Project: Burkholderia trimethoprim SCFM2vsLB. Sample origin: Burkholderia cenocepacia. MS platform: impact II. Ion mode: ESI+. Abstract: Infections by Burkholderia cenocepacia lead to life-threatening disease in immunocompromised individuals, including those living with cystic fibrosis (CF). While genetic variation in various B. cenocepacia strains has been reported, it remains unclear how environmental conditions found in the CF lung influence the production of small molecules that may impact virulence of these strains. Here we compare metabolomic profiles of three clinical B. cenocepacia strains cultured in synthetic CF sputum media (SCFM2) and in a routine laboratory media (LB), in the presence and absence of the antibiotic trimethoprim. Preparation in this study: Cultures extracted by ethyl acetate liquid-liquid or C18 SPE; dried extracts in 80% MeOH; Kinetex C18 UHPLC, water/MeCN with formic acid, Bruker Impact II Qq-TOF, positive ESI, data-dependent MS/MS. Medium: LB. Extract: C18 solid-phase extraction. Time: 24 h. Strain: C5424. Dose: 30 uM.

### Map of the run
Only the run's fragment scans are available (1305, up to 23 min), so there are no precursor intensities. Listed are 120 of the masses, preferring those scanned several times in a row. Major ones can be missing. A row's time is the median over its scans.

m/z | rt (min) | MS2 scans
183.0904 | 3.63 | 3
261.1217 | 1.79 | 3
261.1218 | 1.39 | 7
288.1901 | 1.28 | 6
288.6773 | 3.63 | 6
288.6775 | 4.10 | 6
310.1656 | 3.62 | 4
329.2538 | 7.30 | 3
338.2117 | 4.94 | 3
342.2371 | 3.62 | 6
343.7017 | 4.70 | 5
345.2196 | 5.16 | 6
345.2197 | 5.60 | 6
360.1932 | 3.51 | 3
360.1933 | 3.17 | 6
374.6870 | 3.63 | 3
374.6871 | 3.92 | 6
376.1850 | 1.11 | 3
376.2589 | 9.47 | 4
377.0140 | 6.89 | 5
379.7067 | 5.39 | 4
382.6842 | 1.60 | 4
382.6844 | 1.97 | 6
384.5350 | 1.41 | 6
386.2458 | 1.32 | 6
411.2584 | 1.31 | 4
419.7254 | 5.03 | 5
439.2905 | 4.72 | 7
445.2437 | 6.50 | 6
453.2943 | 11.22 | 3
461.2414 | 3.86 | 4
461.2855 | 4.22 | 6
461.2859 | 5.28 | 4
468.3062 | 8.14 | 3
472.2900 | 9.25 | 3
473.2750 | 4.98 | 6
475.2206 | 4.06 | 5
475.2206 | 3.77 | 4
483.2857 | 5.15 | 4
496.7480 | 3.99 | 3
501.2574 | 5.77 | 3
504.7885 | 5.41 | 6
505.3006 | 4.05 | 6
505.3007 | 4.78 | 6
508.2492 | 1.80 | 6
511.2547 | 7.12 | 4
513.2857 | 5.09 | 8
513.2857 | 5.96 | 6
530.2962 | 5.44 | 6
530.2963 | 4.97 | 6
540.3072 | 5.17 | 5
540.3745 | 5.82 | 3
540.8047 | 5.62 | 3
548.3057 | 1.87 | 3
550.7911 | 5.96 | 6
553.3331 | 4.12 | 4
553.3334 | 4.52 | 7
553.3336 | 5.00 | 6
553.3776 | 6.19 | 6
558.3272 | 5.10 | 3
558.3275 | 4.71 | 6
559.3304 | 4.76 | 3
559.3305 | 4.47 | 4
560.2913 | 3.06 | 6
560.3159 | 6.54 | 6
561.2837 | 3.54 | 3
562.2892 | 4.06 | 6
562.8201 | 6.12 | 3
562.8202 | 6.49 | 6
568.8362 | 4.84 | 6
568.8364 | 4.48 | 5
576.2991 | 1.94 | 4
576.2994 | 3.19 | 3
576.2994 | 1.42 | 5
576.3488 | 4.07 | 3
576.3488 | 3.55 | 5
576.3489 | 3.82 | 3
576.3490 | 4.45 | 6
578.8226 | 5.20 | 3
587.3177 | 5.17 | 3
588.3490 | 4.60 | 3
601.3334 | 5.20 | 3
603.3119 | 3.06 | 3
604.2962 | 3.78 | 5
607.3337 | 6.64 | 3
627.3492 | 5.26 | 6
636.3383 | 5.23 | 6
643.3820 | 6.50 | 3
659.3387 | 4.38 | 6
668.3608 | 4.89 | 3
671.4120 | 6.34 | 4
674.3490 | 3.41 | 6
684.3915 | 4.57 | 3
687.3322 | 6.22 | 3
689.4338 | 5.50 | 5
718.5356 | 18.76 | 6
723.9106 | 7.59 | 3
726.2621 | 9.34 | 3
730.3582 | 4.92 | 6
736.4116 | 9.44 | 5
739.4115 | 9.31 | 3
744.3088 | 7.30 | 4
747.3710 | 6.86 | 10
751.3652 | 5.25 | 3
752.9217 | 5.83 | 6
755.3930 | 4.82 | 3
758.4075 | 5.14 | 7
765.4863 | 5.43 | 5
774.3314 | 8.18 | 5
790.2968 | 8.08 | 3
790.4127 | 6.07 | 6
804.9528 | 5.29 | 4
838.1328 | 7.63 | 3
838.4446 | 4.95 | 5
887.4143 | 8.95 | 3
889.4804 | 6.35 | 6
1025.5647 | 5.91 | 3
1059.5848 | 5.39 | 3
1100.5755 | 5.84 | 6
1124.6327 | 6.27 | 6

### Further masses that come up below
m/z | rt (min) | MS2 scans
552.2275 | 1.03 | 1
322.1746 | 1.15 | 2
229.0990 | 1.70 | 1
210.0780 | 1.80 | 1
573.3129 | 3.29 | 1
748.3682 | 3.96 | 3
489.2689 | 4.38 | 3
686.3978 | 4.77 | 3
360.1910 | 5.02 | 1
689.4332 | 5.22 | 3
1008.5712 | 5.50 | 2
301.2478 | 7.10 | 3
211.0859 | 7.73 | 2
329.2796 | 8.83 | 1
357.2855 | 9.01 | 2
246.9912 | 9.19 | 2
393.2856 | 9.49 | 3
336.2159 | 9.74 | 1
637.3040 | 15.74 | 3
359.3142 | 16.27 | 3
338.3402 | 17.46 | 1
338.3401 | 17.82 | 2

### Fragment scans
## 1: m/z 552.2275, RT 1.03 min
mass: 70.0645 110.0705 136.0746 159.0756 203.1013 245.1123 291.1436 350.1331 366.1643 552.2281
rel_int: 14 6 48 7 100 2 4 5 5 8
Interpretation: [M+H]+ of C24H33N5O10; a weak lead is CC(NC(=O)C(N)CC(=O)O)C(=O)NC(Cc1ccc(O)cc1)C(=O)N1CCCC1C(=O)NC(CO)C(=O)O or something close to it. Likely class: Polypeptides.
Chance of each structure for C24H33N5O10 [M+H]+: 0.24 CC(NC(=O)C(N)CC(=O)O)C(=O)NC(Cc1ccc(O)cc1)C(=O)N1CCCC1C(=O)NC(CO)C(=O)O; 0.03 NCC(=O)NC(CCC(=O)O)C(=O)NC(Cc1ccc(O)cc1)C(=O)N1CCCC1C(=O)NC(CO)C(=O)O (in silico); 0.73 other
Fragment ions: 70.0645 = C4H8N+; 110.0705 = C5H8N3+; 136.0746 = C8H10NO+; 159.0756 = C6H11N2O3+; 203.1013 = C8H15N2O4+; 350.1331 = C16H20N3O6+; 366.1643 = C17H24N3O6+; 552.2281 = precursor

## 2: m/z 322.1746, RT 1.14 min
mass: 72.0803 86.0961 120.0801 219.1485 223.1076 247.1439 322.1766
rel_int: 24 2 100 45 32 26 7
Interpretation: Likely Val-Phe-Gly, CC(C)C(N)C(=O)NC(Cc1ccccc1)C(=O)NCC(=O)O or a close isomer (C16H23N3O4, [M+H]+).
Fragment ions: 72.0803 = C4H10N+; 120.0801 = C8H10N+; 219.1485 = C13H19N2O+; 223.1076 = C11H15N2O3+ loss of C5H9NO; 247.1439 = C14H19N2O2+ loss of C2H5NO2; 322.1766 = precursor

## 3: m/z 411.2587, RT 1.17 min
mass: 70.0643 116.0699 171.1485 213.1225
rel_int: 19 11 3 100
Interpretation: Likely CC(C)C(N)C(=O)NC(C(=O)N1CCCC1C(=O)N1CCCC1C(=O)O)C(C)C or a close isomer (C20H34N4O5, [M+H]+).
Fragment ions: 70.0643 = C4H8N+; 116.0699 = C5H10NO2+; 213.1225 = C10H17N2O3+

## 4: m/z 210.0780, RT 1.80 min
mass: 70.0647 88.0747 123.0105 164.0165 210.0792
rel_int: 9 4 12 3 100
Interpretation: Tentatively 3[N-Morpholino]propane sulfonic acid, O=S(=O)(O)CCCN1CCOCC1 (C7H15NO4S, [M+H]+).
Chance of each structure for C7H15NO4S [M+H]+: 0.68 3[N-Morpholino]propane sulfonic acid, O=S(=O)(O)CCCN1CCOCC1; 0.32 other
Fragment ions: 70.0647 = C4H8N+; 88.0747 = C4H10NO+; 123.0105 = C3H7O3S+ loss of C4H9NO; 210.0792 = precursor

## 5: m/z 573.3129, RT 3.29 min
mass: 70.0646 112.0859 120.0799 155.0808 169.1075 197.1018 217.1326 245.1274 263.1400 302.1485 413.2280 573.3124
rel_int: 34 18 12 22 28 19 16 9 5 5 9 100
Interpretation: [M+H]+ of C27H40N8O6; a weak lead is NC(N)=NCCCC(N)C(=O)NCC(=O)N1CCCC1C(=O)NC(Cc1ccccc1)C(=O)N1CCCC1C(=O)O or something close to it.
Fragment ions: 70.0646 = C4H8N+; 112.0859 = C5H10N3+; 120.0799 = C8H10N+; 155.0808 = C7H11N2O2+; 169.1075 = C7H13N4O+; 217.1326 = C13H17N2O+; 245.1274 = C14H17N2O2+; 302.1485 = C16H20N3O3+; 573.3124 = precursor

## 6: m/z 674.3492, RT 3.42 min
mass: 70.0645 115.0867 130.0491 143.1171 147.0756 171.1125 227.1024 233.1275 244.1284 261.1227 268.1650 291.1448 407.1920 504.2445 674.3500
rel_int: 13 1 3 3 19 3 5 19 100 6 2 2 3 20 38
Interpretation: [M+H]+ of C32H47N7O9; a weak lead is CC(N)C(=O)NC(C(=O)N1CCCC1C(=O)NC(Cc1ccc(O)cc1)C(=O)N1CCCC1C(=O)NC(CCC(N)=O)C(=O)O)C(C)C or something close to it.
Fragment ions: 70.0645 = C4H8N+; 147.0756 = C5H11N2O3+; 233.1275 = C13H17N2O2+; 261.1227 = C14H17N2O3+; 674.3500 = precursor

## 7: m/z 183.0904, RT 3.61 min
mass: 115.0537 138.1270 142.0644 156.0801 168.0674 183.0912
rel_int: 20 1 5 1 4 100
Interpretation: C12H10N2, seen as [M+H]+; assigned to Harman, Cc1nccc2c1[nH]c1ccccc12.
Chance of each structure for C12H10N2 [M+H]+: 0.92 Harman, Cc1nccc2c1[nH]c1ccccc12; 0.08 other
Fragment ions: 115.0537 = C9H7+ loss of C3H4N2; 142.0644 = C10H8N+ loss of C2H3N; 156.0801 = C11H10N+ loss of HCN; 183.0912 = precursor

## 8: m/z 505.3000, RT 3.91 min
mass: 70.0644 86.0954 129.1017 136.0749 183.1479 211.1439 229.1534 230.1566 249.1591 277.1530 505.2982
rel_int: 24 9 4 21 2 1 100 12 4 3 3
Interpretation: [M+H]+ of C26H40N4O6; a weak lead is CCC(C)C(NC(=O)C1CCCN1C(=O)C(NC(=O)C(N)Cc1ccc(O)cc1)C(C)CC)C(=O)O or something close to it.
Fragment ions: 70.0644 = C4H8N+; 86.0954 = C5H12N+; 136.0749 = C8H10NO+; 229.1534 = C11H21N2O3+; 505.2982 = precursor

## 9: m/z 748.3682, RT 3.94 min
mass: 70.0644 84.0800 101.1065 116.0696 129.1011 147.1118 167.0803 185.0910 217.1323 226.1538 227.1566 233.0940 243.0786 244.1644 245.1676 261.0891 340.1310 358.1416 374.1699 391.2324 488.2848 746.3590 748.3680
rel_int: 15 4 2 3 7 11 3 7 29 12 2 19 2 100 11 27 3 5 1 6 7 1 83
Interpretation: Likely CSCCC(NC(=O)C(N)CCC(=O)O)C(=O)N1CCCC1C(=O)NC(Cc1ccccc1)C(=O)N1CCCC1C(=O)NC(CCCCN)C(=O)O or a close isomer (C35H53N7O9S, [M+H]+).
Fragment ions: 70.0644 = C4H8N+; 129.1011 = C6H13N2O+; 147.1118 = C6H15N2O2+; 185.0910 = C8H13N2O3+; 217.1323 = C13H17N2O+; 226.1538 = C11H20N3O2+; 244.1644 = C11H22N3O3+; 748.3680 = precursor

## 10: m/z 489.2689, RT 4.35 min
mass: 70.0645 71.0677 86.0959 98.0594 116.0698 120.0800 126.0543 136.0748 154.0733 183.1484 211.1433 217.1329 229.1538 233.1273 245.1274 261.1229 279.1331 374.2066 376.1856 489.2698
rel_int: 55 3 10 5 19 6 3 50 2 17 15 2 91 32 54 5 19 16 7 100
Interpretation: [M+H]+ of C25H36N4O6; a weak lead is CC(C)CC(N)C(=O)N1CCCC1C(=O)NC(Cc1ccc(O)cc1)C(=O)N1CCCC1C(=O)O or something close to it.
Chance of each structure for C25H36N4O6 [M+H]+: 0.11 CC(C)CC(N)C(=O)N1CCCC1C(=O)NC(Cc1ccc(O)cc1)C(=O)N1CCCC1C(=O)O; 0.89 other
Fragment ions: 70.0645 = C4H8N+; 86.0959 = C5H12N+; 98.0594 = C5H8NO+; 116.0698 = C5H10NO2+; 120.0800 = C8H10N+; 136.0748 = C8H10NO+; 183.1484 = C10H19N2O+; 211.1433 = C11H19N2O2+; 229.1538 = C11H21N2O3+; 233.1273 = C13H17N2O2+; 245.1274 = C14H17N2O2+; 261.1229 = C14H17N2O3+; 279.1331 = C14H19N2O4+; 374.2066 = C20H28N3O4+; 489.2698 = precursor

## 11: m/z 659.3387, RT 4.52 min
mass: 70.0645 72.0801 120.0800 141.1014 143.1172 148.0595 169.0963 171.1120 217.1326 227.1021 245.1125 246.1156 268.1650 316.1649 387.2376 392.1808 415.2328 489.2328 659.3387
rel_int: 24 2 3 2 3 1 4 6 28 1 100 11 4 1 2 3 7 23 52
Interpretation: Likely CC(NC(=O)C(N)C(C)C)C(=O)N1CCCC1C(=O)NC(Cc1ccccc1)C(=O)N1CCCC1C(=O)NC(CCC(=O)O)C(=O)O or a close isomer (C32H46N6O9, [M+H]+).
Fragment ions: 70.0645 = C4H8N+; 169.0963 = C8H13N2O2+; 171.1120 = C8H15N2O2+; 217.1326 = C13H17N2O+; 268.1650 = C13H22N3O3+; 659.3387 = precursor

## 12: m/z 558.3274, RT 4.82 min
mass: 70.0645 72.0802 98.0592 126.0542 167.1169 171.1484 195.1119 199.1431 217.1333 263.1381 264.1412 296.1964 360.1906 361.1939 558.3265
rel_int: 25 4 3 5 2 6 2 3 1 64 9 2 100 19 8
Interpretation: Likely CC(C)C(N)C(=O)NC(C(=O)N1CCCC1C(=O)N1CCCC1C(=O)NC(Cc1ccccc1)C(=O)O)C(C)C or a close isomer (C29H43N5O6, [M+H]+).
Fragment ions: 70.0645 = C4H8N+; 72.0802 = C4H10N+; 126.0542 = C6H8NO2+; 171.1484 = C9H19N2O+; 263.1381 = C14H19N2O3+; 360.1906 = C19H26N3O4+; 558.3265 = precursor

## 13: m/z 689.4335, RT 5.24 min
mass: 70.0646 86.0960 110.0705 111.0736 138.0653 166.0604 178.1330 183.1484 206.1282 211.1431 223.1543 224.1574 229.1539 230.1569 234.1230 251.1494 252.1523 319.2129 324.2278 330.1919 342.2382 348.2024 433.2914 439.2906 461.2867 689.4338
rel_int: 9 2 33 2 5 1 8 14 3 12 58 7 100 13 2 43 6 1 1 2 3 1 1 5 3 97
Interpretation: [M+H]+ of C34H56N8O7; a weak lead is CC(C)CC(NC(=O)C1CCCN1C(=O)C(CC(C)C)NC(=O)C1CCCN1C(=O)C(CC(C)C)NC(=O)C(N)Cc1cnc[nH]1)C(=O)O or something close to it.
Chance of each structure for C34H56N8O7 [M+H]+: 0.31 CC(C)CC(NC(=O)C1CCCN1C(=O)C(CC(C)C)NC(=O)C1CCCN1C(=O)C(CC(C)C)NC(=O)C(N)Cc1cnc[nH]1)C(=O)O; 0.04 CC(C)CC(N)C(=O)NC(Cc1cnc[nH]1)C(=O)NC(CC(C)C)C(=O)N1CCCC1C(=O)NC(CC(C)C)C(=O)N1CCCC1C(=O)O; 0.65 other
Fragment ions: 70.0646 = C4H8N+; 110.0705 = C5H8N3+; 138.0653 = C6H8N3O+; 178.1330 = C10H16N3+; 183.1484 = C10H19N2O+; 211.1431 = C11H19N2O2+; 229.1539 = C11H21N2O3+; 689.4338 = precursor

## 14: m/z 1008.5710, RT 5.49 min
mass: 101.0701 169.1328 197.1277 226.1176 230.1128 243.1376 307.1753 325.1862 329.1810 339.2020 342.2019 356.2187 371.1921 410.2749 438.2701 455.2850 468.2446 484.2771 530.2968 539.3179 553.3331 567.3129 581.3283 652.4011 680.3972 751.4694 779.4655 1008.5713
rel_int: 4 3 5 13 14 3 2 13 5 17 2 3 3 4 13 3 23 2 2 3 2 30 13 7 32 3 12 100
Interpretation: [M+H]+ of C46H77N11O14; a weak lead is CCC(C)C(NC(=O)C(CCC(=O)O)NC(=O)C(CC(C)C)NC(=O)C(CCC(N)=O)NC(=O)C1CCCN1C(=O)C(N)C(C)C)C(=O)NC(C(=O)N1CCCC1C(=O)NC(CC(N)=O)C(=O)O)C(C)C or something close to it.
Chance of each structure for C46H77N11O14 [M+H]+: 0.26 CCC(C)C(NC(=O)C(CCC(=O)O)NC(=O)C(CC(C)C)NC(=O)C(CCC(N)=O)NC(=O)C1CCCN1C(=O)C(N)C(C)C)C(=O)NC(C(=O)N1CCCC1C(=O)NC(CC(N)=O)C(=O)O)C(C)C; 0.74 other
Fragment ions: 101.0701 = C4H9N2O+; 169.1328 = C9H17N2O+; 197.1277 = C10H17N2O2+; 226.1176 = C10H16N3O3+; 243.1376 = C16H19O2+; 1008.5713 = precursor

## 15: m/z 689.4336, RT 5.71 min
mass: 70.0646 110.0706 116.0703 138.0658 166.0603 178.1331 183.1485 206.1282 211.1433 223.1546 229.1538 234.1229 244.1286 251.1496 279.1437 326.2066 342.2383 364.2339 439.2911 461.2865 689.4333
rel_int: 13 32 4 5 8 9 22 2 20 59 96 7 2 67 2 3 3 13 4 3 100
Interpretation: [M+H]+ of C34H56N8O7; a weak lead is CC(C)CC(N)C(=O)NC(Cc1cnc[nH]1)C(=O)NC(CC(C)C)C(=O)N1CCCC1C(=O)NC(CC(C)C)C(=O)N1CCCC1C(=O)O or something close to it.
Fragment ions: 70.0646 = C4H8N+; 110.0706 = C5H8N3+; 138.0658 = C6H8N3O+; 166.0603 = C7H8N3O2+; 178.1331 = C10H16N3+; 183.1485 = C10H19N2O+; 211.1433 = C11H19N2O2+; 229.1538 = C11H21N2O3+; 234.1229 = C12H16N3O2+; 689.4333 = precursor

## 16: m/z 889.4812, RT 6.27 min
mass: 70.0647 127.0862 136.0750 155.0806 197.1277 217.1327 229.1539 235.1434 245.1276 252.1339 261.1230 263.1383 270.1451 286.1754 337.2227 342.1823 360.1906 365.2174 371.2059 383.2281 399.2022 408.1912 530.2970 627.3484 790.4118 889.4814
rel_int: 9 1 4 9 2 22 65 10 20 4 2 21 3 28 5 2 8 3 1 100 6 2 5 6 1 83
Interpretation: [M+H]+ of C46H64N8O10; a weak lead is CCC(C)C(NC(=O)C1CCCN1C(=O)CNC(=O)C1CCCN1C(=O)C(Cc1ccccc1)NC(=O)C1CCCN1C(=O)C(Cc1ccc(O)cc1)NC(=O)C(N)C(C)C)C(=O)O or something close to it.
Chance of each structure for C46H64N8O10 [M+H]+: 0.37 CCC(C)C(NC(=O)C1CCCN1C(=O)CNC(=O)C1CCCN1C(=O)C(Cc1ccccc1)NC(=O)C1CCCN1C(=O)C(Cc1ccc(O)cc1)NC(=O)C(N)C(C)C)C(=O)O; 0.03 CCC(C)C(NC(=O)C1CCCN1C(=O)CNC(=O)C1CCCN1C(=O)C(Cc1ccccc1)NC(=O)C1CCCN1C(=O)C(NC(=O)C(N)Cc1ccc(O)cc1)C(C)C)C(=O)O (in silico); 0.60 other
Fragment ions: 70.0647 = C4H8N+; 136.0750 = C8H10NO+; 155.0806 = C7H11N2O2+; 217.1327 = C13H17N2O+; 229.1539 = C11H21N2O3+; 235.1434 = C13H19N2O2+; 245.1276 = C14H17N2O2+; 252.1339 = C12H18N3O3+; 263.1383 = C14H19N2O3+; 889.4814 = precursor

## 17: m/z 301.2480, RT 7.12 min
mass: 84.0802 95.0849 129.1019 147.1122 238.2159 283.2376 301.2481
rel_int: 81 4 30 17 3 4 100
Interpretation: Tentatively Lys-C10:0, CCCCCCCCCC(=O)NC(CCCCN)C(=O)O (C16H32N2O3, [M+H]+).
Chance of each structure for C16H32N2O3 [M+H]+: 0.64 Lys-C10:0, CCCCCCCCCC(=O)NC(CCCCN)C(=O)O; 0.36 other
Fragment ions: 84.0802 = C5H10N+; 95.0849 = C7H11+; 129.1019 = C6H13N2O+; 147.1122 = C6H15N2O2+; 283.2376 = C16H31N2O2+ loss of H2O; 301.2481 = precursor

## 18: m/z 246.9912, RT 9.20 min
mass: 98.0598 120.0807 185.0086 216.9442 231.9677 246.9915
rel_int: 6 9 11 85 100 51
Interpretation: [M+H]+ of C9H10O2S3; a weak lead is CSC1=CC(=O)C(SC)=C(SC)C1=O or something close to it. Likely class: Organooxygen compounds.
Chance of each structure for C9H10O2S3 [M+H]+: 0.43 CSC1=CC(=O)C(SC)=C(SC)C1=O; 0.57 other
Fragment ions: 185.0086 = C8H9OS2+ loss of CH2OS; 216.9442 = C7H5O2S3+ loss of C2H6; 246.9915 = precursor

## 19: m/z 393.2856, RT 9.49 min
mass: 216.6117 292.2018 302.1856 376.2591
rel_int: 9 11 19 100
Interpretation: Tentatively CC(C)(C)C(=O)Nc1cc(NC(=O)C(C)(C)C)cc(NC(=O)C(C)(C)C)c1 (C21H33N3O3, [M+NH4]+).
Chance of each structure for C21H33N3O3 [M+NH4]+: 0.65 CC(C)(C)C(=O)Nc1cc(NC(=O)C(C)(C)C)cc(NC(=O)C(C)(C)C)c1; 0.35 other
Fragment ions: 292.2018 = C16H26N3O2+; 376.2591 = C21H34N3O3+ loss of NH3

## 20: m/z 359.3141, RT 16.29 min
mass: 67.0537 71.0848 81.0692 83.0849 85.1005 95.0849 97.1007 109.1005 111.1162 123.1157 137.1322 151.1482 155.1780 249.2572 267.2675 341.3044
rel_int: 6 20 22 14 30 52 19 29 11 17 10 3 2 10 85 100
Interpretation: Level 3: C21H42O4 | [M+H]+ | MG 18:0 or isomer.
Fragment ions: 67.0537 = C5H7+; 71.0848 = C5H11+; 81.0692 = C6H9+; 83.0849 = C6H11+; 85.1005 = C6H13+; 95.0849 = C7H11+; 97.1007 = C7H13+; 109.1005 = C8H13+; 111.1162 = C8H15+; 123.1157 = C9H15+; 137.1322 = C10H17+; 151.1482 = C11H19+; 249.2572 = C18H33+; 267.2675 = C18H35O+ loss of C3H8O3; 341.3044 = C21H41O3+ loss of H2O

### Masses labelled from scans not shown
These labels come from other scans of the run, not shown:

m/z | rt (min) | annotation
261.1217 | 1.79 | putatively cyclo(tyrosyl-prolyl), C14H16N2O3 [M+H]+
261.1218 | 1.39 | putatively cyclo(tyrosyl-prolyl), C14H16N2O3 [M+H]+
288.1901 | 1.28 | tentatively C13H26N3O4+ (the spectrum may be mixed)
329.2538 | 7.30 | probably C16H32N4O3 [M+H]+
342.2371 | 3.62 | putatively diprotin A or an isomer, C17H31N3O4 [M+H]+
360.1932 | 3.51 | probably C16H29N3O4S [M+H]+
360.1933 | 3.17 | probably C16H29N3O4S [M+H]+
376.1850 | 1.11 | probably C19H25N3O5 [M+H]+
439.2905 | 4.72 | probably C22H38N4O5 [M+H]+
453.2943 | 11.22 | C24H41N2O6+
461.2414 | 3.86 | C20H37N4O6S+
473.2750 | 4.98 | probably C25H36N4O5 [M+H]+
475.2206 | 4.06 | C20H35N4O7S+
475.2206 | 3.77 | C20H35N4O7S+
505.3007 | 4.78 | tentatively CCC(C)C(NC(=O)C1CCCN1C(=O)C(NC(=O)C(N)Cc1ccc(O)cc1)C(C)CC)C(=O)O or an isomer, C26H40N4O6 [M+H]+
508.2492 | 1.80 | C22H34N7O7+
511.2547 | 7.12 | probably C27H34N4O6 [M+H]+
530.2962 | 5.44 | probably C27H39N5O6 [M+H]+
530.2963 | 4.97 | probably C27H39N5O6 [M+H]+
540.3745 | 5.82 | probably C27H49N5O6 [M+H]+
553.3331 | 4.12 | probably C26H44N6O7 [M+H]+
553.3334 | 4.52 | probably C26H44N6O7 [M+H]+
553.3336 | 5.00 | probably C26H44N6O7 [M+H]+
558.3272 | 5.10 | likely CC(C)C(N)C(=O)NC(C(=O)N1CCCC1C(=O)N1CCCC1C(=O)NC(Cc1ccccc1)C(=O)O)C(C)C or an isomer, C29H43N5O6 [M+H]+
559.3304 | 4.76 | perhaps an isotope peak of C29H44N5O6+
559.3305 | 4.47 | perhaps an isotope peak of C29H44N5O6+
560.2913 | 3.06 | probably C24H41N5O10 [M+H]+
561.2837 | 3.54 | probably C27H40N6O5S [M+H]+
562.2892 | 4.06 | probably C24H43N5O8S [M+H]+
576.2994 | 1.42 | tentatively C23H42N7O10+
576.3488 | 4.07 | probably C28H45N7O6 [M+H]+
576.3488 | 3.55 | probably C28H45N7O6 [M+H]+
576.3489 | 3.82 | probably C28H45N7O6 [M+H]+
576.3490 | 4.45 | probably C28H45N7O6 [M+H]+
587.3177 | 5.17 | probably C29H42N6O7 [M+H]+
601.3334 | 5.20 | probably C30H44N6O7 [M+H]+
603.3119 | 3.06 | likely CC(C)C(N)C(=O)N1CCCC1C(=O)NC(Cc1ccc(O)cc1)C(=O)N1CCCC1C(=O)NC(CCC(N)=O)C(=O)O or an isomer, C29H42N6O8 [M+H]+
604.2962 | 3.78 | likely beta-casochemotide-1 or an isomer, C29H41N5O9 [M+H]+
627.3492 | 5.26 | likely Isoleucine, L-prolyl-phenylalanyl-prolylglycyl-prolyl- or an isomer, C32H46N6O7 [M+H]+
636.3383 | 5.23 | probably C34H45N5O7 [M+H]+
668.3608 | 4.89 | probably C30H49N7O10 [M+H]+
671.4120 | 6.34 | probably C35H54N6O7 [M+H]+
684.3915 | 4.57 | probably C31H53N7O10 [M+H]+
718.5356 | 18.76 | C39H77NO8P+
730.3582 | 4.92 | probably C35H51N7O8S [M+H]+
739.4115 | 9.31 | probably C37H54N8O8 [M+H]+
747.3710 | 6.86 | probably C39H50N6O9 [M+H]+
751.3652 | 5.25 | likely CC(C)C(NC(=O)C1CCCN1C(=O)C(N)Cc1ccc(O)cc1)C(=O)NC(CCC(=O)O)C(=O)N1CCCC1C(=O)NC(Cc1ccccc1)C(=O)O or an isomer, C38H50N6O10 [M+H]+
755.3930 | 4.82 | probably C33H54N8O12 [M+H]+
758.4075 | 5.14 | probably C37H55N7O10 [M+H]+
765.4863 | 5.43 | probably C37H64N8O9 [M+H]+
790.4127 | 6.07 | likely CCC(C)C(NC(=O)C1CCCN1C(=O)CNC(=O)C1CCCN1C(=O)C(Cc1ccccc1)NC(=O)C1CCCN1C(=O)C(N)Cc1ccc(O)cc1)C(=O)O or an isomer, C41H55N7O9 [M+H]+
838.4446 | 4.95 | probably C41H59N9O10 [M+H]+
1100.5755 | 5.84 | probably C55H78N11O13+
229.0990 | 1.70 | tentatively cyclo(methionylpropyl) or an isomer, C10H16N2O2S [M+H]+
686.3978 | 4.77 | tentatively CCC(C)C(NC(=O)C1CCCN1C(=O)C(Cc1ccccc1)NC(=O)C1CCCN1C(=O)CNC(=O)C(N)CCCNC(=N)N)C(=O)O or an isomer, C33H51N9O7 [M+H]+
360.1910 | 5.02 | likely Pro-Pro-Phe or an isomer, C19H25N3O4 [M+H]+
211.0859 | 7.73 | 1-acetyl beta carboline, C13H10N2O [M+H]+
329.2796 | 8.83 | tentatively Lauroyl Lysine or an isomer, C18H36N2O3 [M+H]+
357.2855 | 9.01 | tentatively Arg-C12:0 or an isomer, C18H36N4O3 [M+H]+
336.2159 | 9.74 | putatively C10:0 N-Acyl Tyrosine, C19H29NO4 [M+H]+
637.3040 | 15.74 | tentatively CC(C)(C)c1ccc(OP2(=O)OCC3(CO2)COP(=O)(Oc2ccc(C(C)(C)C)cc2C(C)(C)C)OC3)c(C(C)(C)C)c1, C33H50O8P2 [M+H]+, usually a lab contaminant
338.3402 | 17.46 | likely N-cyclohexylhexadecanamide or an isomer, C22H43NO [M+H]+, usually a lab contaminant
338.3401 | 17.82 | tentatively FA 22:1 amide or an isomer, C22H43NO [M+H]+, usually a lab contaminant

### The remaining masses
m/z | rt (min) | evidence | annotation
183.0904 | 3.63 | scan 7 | Harman, C12H10N2 [M+H]+
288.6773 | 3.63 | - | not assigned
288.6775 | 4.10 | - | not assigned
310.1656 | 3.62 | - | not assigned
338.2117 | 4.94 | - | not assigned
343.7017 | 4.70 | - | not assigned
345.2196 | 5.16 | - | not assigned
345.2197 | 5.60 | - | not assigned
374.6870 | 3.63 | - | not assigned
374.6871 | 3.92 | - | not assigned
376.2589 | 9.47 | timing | probably [M+H]+ of the molecule that gives 393.2856 (C21H33N3O3), usually a lab contaminant
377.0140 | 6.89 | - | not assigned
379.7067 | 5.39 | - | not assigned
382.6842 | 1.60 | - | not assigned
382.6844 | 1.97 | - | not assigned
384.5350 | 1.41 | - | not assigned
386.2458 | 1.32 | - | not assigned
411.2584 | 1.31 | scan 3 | likely CC(C)C(N)C(=O)NC(C(=O)N1CCCC1C(=O)N1CCCC1C(=O)O)C(C)C or an isomer, C20H34N4O5 [M+H]+
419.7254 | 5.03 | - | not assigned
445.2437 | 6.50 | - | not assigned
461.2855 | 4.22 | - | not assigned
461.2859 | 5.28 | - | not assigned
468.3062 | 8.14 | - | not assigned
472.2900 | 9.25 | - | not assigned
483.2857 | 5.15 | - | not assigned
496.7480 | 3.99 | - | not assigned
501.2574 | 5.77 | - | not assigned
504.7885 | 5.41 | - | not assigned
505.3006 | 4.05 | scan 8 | tentatively CCC(C)C(NC(=O)C1CCCN1C(=O)C(NC(=O)C(N)Cc1ccc(O)cc1)C(C)CC)C(=O)O or an isomer, C26H40N4O6 [M+H]+
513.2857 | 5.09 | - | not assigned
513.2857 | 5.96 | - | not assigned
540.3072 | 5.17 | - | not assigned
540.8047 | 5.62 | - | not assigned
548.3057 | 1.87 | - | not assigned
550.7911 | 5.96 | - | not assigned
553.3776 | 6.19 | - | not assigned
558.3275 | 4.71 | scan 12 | likely CC(C)C(N)C(=O)NC(C(=O)N1CCCC1C(=O)N1CCCC1C(=O)NC(Cc1ccccc1)C(=O)O)C(C)C or an isomer, C29H43N5O6 [M+H]+
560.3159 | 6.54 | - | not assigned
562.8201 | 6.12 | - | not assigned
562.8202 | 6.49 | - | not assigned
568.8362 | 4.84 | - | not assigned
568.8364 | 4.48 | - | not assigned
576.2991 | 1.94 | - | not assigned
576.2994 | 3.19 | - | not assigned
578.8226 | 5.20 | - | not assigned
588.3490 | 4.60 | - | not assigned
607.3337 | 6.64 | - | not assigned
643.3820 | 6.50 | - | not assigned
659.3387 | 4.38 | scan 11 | likely CC(NC(=O)C(N)C(C)C)C(=O)N1CCCC1C(=O)NC(Cc1ccccc1)C(=O)N1CCCC1C(=O)NC(CCC(=O)O)C(=O)O or an isomer, C32H46N6O9 [M+H]+
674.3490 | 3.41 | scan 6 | tentatively CC(N)C(=O)NC(C(=O)N1CCCC1C(=O)NC(Cc1ccc(O)cc1)C(=O)N1CCCC1C(=O)NC(CCC(N)=O)C(=O)O)C(C)C or an isomer, C32H47N7O9 [M+H]+
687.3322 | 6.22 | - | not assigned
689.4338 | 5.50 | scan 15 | tentatively CC(C)CC(N)C(=O)NC(Cc1cnc[nH]1)C(=O)NC(CC(C)C)C(=O)N1CCCC1C(=O)NC(CC(C)C)C(=O)N1CCCC1C(=O)O or an isomer, C34H56N8O7 [M+H]+
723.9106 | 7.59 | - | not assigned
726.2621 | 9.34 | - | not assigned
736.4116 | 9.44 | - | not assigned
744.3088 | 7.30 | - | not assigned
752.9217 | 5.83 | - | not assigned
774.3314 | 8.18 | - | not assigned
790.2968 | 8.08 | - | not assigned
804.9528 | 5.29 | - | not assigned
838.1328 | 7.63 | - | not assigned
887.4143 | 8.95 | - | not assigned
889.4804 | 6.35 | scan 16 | tentatively CCC(C)C(NC(=O)C1CCCN1C(=O)CNC(=O)C1CCCN1C(=O)C(Cc1ccccc1)NC(=O)C1CCCN1C(=O)C(Cc1ccc(O)cc1)NC(=O)C(N)C(C)C)C(=O)O or an isomer, C46H64N8O10 [M+H]+
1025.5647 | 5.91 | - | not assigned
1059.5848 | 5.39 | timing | probably [2M+H]+ of the molecule that gives 530.2962 (C27H39N5O6)
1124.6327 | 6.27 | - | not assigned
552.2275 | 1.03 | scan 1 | tentatively CC(NC(=O)C(N)CC(=O)O)C(=O)NC(Cc1ccc(O)cc1)C(=O)N1CCCC1C(=O)NC(CO)C(=O)O or an isomer, C24H33N5O10 [M+H]+
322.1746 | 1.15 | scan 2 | likely Val-Phe-Gly or an isomer, C16H23N3O4 [M+H]+
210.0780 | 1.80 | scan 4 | tentatively 3[N-Morpholino]propane sulfonic acid, C7H15NO4S [M+H]+, usually a lab contaminant
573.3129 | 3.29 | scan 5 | tentatively NC(N)=NCCCC(N)C(=O)NCC(=O)N1CCCC1C(=O)NC(Cc1ccccc1)C(=O)N1CCCC1C(=O)O or an isomer, C27H40N8O6 [M+H]+
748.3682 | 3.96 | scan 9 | likely CSCCC(NC(=O)C(N)CCC(=O)O)C(=O)N1CCCC1C(=O)NC(Cc1ccccc1)C(=O)N1CCCC1C(=O)NC(CCCCN)C(=O)O or an isomer, C35H53N7O9S [M+H]+
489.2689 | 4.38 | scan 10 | tentatively CC(C)CC(N)C(=O)N1CCCC1C(=O)NC(Cc1ccc(O)cc1)C(=O)N1CCCC1C(=O)O or an isomer, C25H36N4O6 [M+H]+
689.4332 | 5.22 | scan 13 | tentatively CC(C)CC(NC(=O)C1CCCN1C(=O)C(CC(C)C)NC(=O)C1CCCN1C(=O)C(CC(C)C)NC(=O)C(N)Cc1cnc[nH]1)C(=O)O or an isomer, C34H56N8O7 [M+H]+
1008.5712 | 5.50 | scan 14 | tentatively CCC(C)C(NC(=O)C(CCC(=O)O)NC(=O)C(CC(C)C)NC(=O)C(CCC(N)=O)NC(=O)C1CCCN1C(=O)C(N)C(C)C)C(=O)NC(C(=O)N1CCCC1C(=O)NC(CC(N)=O)C(=O)O)C(C)C or an isomer, C46H77N11O14 [M+H]+
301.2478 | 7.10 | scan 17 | tentatively Lys-C10:0, C16H32N2O3 [M+H]+
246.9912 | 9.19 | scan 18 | tentatively CSC1=CC(=O)C(SC)=C(SC)C1=O or an isomer, C9H10O2S3 [M+H]+
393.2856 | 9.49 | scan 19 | tentatively CC(C)(C)C(=O)Nc1cc(NC(=O)C(C)(C)C)cc(NC(=O)C(C)(C)C)c1, C21H33N3O3 [M+NH4]+, usually a lab contaminant
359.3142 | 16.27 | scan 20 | tentatively MG 18:0 or an isomer, C21H42O4 [M+H]+

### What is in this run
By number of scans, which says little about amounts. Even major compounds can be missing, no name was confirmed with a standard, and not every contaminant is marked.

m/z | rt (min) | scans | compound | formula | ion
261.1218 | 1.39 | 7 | putatively cyclo(tyrosyl-prolyl) | C14H16N2O3 | [M+H]+
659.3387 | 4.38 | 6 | likely CC(NC(=O)C(N)C(C)C)C(=O)N1CCCC1C(=O)NC(Cc1ccccc1)C(=O)N1CCCC1C(=O)NC(CCC(=O)O)C(=O)O or an isomer | C32H46N6O9 | [M+H]+
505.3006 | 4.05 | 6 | tentatively CCC(C)C(NC(=O)C1CCCN1C(=O)C(NC(=O)C(N)Cc1ccc(O)cc1)C(C)CC)C(=O)O or an isomer | C26H40N4O6 | [M+H]+
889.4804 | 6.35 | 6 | tentatively CCC(C)C(NC(=O)C1CCCN1C(=O)CNC(=O)C1CCCN1C(=O)C(Cc1ccccc1)NC(=O)C1CCCN1C(=O)C(Cc1ccc(O)cc1)NC(=O)C(N)C(C)C)C(=O)O or an isomer | C46H64N8O10 | [M+H]+
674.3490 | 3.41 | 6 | tentatively CC(N)C(=O)NC(C(=O)N1CCCC1C(=O)NC(Cc1ccc(O)cc1)C(=O)N1CCCC1C(=O)NC(CCC(N)=O)C(=O)O)C(C)C or an isomer | C32H47N7O9 | [M+H]+
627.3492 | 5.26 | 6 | likely Isoleucine, L-prolyl-phenylalanyl-prolylglycyl-prolyl- or an isomer | C32H46N6O7 | [M+H]+
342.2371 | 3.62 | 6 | putatively diprotin A or an isomer | C17H31N3O4 | [M+H]+
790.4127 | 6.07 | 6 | likely CCC(C)C(NC(=O)C1CCCN1C(=O)CNC(=O)C1CCCN1C(=O)C(Cc1ccccc1)NC(=O)C1CCCN1C(=O)C(N)Cc1ccc(O)cc1)C(=O)O or an isomer | C41H55N7O9 | [M+H]+
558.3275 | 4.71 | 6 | likely CC(C)C(N)C(=O)NC(C(=O)N1CCCC1C(=O)N1CCCC1C(=O)NC(Cc1ccccc1)C(=O)O)C(C)C or an isomer | C29H43N5O6 | [M+H]+
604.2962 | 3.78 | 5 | likely beta-casochemotide-1 or an isomer | C29H41N5O9 | [M+H]+
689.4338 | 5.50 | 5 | tentatively CC(C)CC(N)C(=O)NC(Cc1cnc[nH]1)C(=O)NC(CC(C)C)C(=O)N1CCCC1C(=O)NC(CC(C)C)C(=O)N1CCCC1C(=O)O or an isomer | C34H56N8O7 | [M+H]+
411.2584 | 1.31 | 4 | likely CC(C)C(N)C(=O)NC(C(=O)N1CCCC1C(=O)N1CCCC1C(=O)O)C(C)C or an isomer | C20H34N4O5 | [M+H]+
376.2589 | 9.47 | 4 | tentatively CC(C)(C)C(=O)Nc1cc(NC(=O)C(C)(C)C)cc(NC(=O)C(C)(C)C)c1, usually a lab contaminant | C21H33N3O3 | probably [M+H]+
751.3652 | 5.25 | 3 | likely CC(C)C(NC(=O)C1CCCN1C(=O)C(N)Cc1ccc(O)cc1)C(=O)NC(CCC(=O)O)C(=O)N1CCCC1C(=O)NC(Cc1ccccc1)C(=O)O or an isomer | C38H50N6O10 | [M+H]+
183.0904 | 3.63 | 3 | Harman | C12H10N2 | [M+H]+
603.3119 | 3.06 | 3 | likely CC(C)C(N)C(=O)N1CCCC1C(=O)NC(Cc1ccc(O)cc1)C(=O)N1CCCC1C(=O)NC(CCC(N)=O)C(=O)O or an isomer | C29H42N6O8 | [M+H]+
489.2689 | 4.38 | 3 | tentatively CC(C)CC(N)C(=O)N1CCCC1C(=O)NC(Cc1ccc(O)cc1)C(=O)N1CCCC1C(=O)O or an isomer | C25H36N4O6 | [M+H]+
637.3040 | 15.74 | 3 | tentatively CC(C)(C)c1ccc(OP2(=O)OCC3(CO2)COP(=O)(Oc2ccc(C(C)(C)C)cc2C(C)(C)C)OC3)c(C(C)(C)C)c1, usually a lab contaminant | C33H50O8P2 | [M+H]+
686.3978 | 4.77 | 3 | tentatively CCC(C)C(NC(=O)C1CCCN1C(=O)C(Cc1ccccc1)NC(=O)C1CCCN1C(=O)CNC(=O)C(N)CCCNC(=N)N)C(=O)O or an isomer | C33H51N9O7 | [M+H]+
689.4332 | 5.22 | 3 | tentatively CC(C)CC(NC(=O)C1CCCN1C(=O)C(CC(C)C)NC(=O)C1CCCN1C(=O)C(CC(C)C)NC(=O)C(N)Cc1cnc[nH]1)C(=O)O or an isomer | C34H56N8O7 | [M+H]+
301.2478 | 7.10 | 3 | tentatively Lys-C10:0 | C16H32N2O3 | [M+H]+
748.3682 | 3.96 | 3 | likely CSCCC(NC(=O)C(N)CCC(=O)O)C(=O)N1CCCC1C(=O)NC(Cc1ccccc1)C(=O)N1CCCC1C(=O)NC(CCCCN)C(=O)O or an isomer | C35H53N7O9S | [M+H]+
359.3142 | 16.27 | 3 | tentatively MG 18:0 or an isomer | C21H42O4 | [M+H]+
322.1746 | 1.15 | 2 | likely Val-Phe-Gly or an isomer | C16H23N3O4 | [M+H]+
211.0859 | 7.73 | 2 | 1-acetyl beta carboline | C13H10N2O | [M+H]+
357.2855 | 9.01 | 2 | tentatively Arg-C12:0 or an isomer | C18H36N4O3 | [M+H]+
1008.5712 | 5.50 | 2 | tentatively CCC(C)C(NC(=O)C(CCC(=O)O)NC(=O)C(CC(C)C)NC(=O)C(CCC(N)=O)NC(=O)C1CCCN1C(=O)C(N)C(C)C)C(=O)NC(C(=O)N1CCCC1C(=O)NC(CC(N)=O)C(=O)O)C(C)C or an isomer | C46H77N11O14 | [M+H]+
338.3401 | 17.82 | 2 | tentatively FA 22:1 amide or an isomer, usually a lab contaminant | C22H43NO | [M+H]+
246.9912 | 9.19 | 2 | tentatively CSC1=CC(=O)C(SC)=C(SC)C1=O or an isomer | C9H10O2S3 | [M+H]+
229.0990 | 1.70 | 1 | tentatively cyclo(methionylpropyl) or an isomer | C10H16N2O2S | [M+H]+
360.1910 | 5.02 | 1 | likely Pro-Pro-Phe or an isomer | C19H25N3O4 | [M+H]+
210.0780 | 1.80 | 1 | tentatively 3[N-Morpholino]propane sulfonic acid, usually a lab contaminant | C7H15NO4S | [M+H]+
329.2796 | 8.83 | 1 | tentatively Lauroyl Lysine or an isomer | C18H36N2O3 | [M+H]+
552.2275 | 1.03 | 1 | tentatively CC(NC(=O)C(N)CC(=O)O)C(=O)NC(Cc1ccc(O)cc1)C(=O)N1CCCC1C(=O)NC(CO)C(=O)O or an isomer | C24H33N5O10 | [M+H]+
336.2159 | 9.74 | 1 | putatively C10:0 N-Acyl Tyrosine | C19H29NO4 | [M+H]+
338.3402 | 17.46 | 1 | likely N-cyclohexylhexadecanamide or an isomer, usually a lab contaminant | C22H43NO | [M+H]+
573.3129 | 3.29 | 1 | tentatively NC(N)=NCCCC(N)C(=O)NCC(=O)N1CCCC1C(=O)NC(Cc1ccccc1)C(=O)N1CCCC1C(=O)O or an isomer | C27H40N8O6 | [M+H]+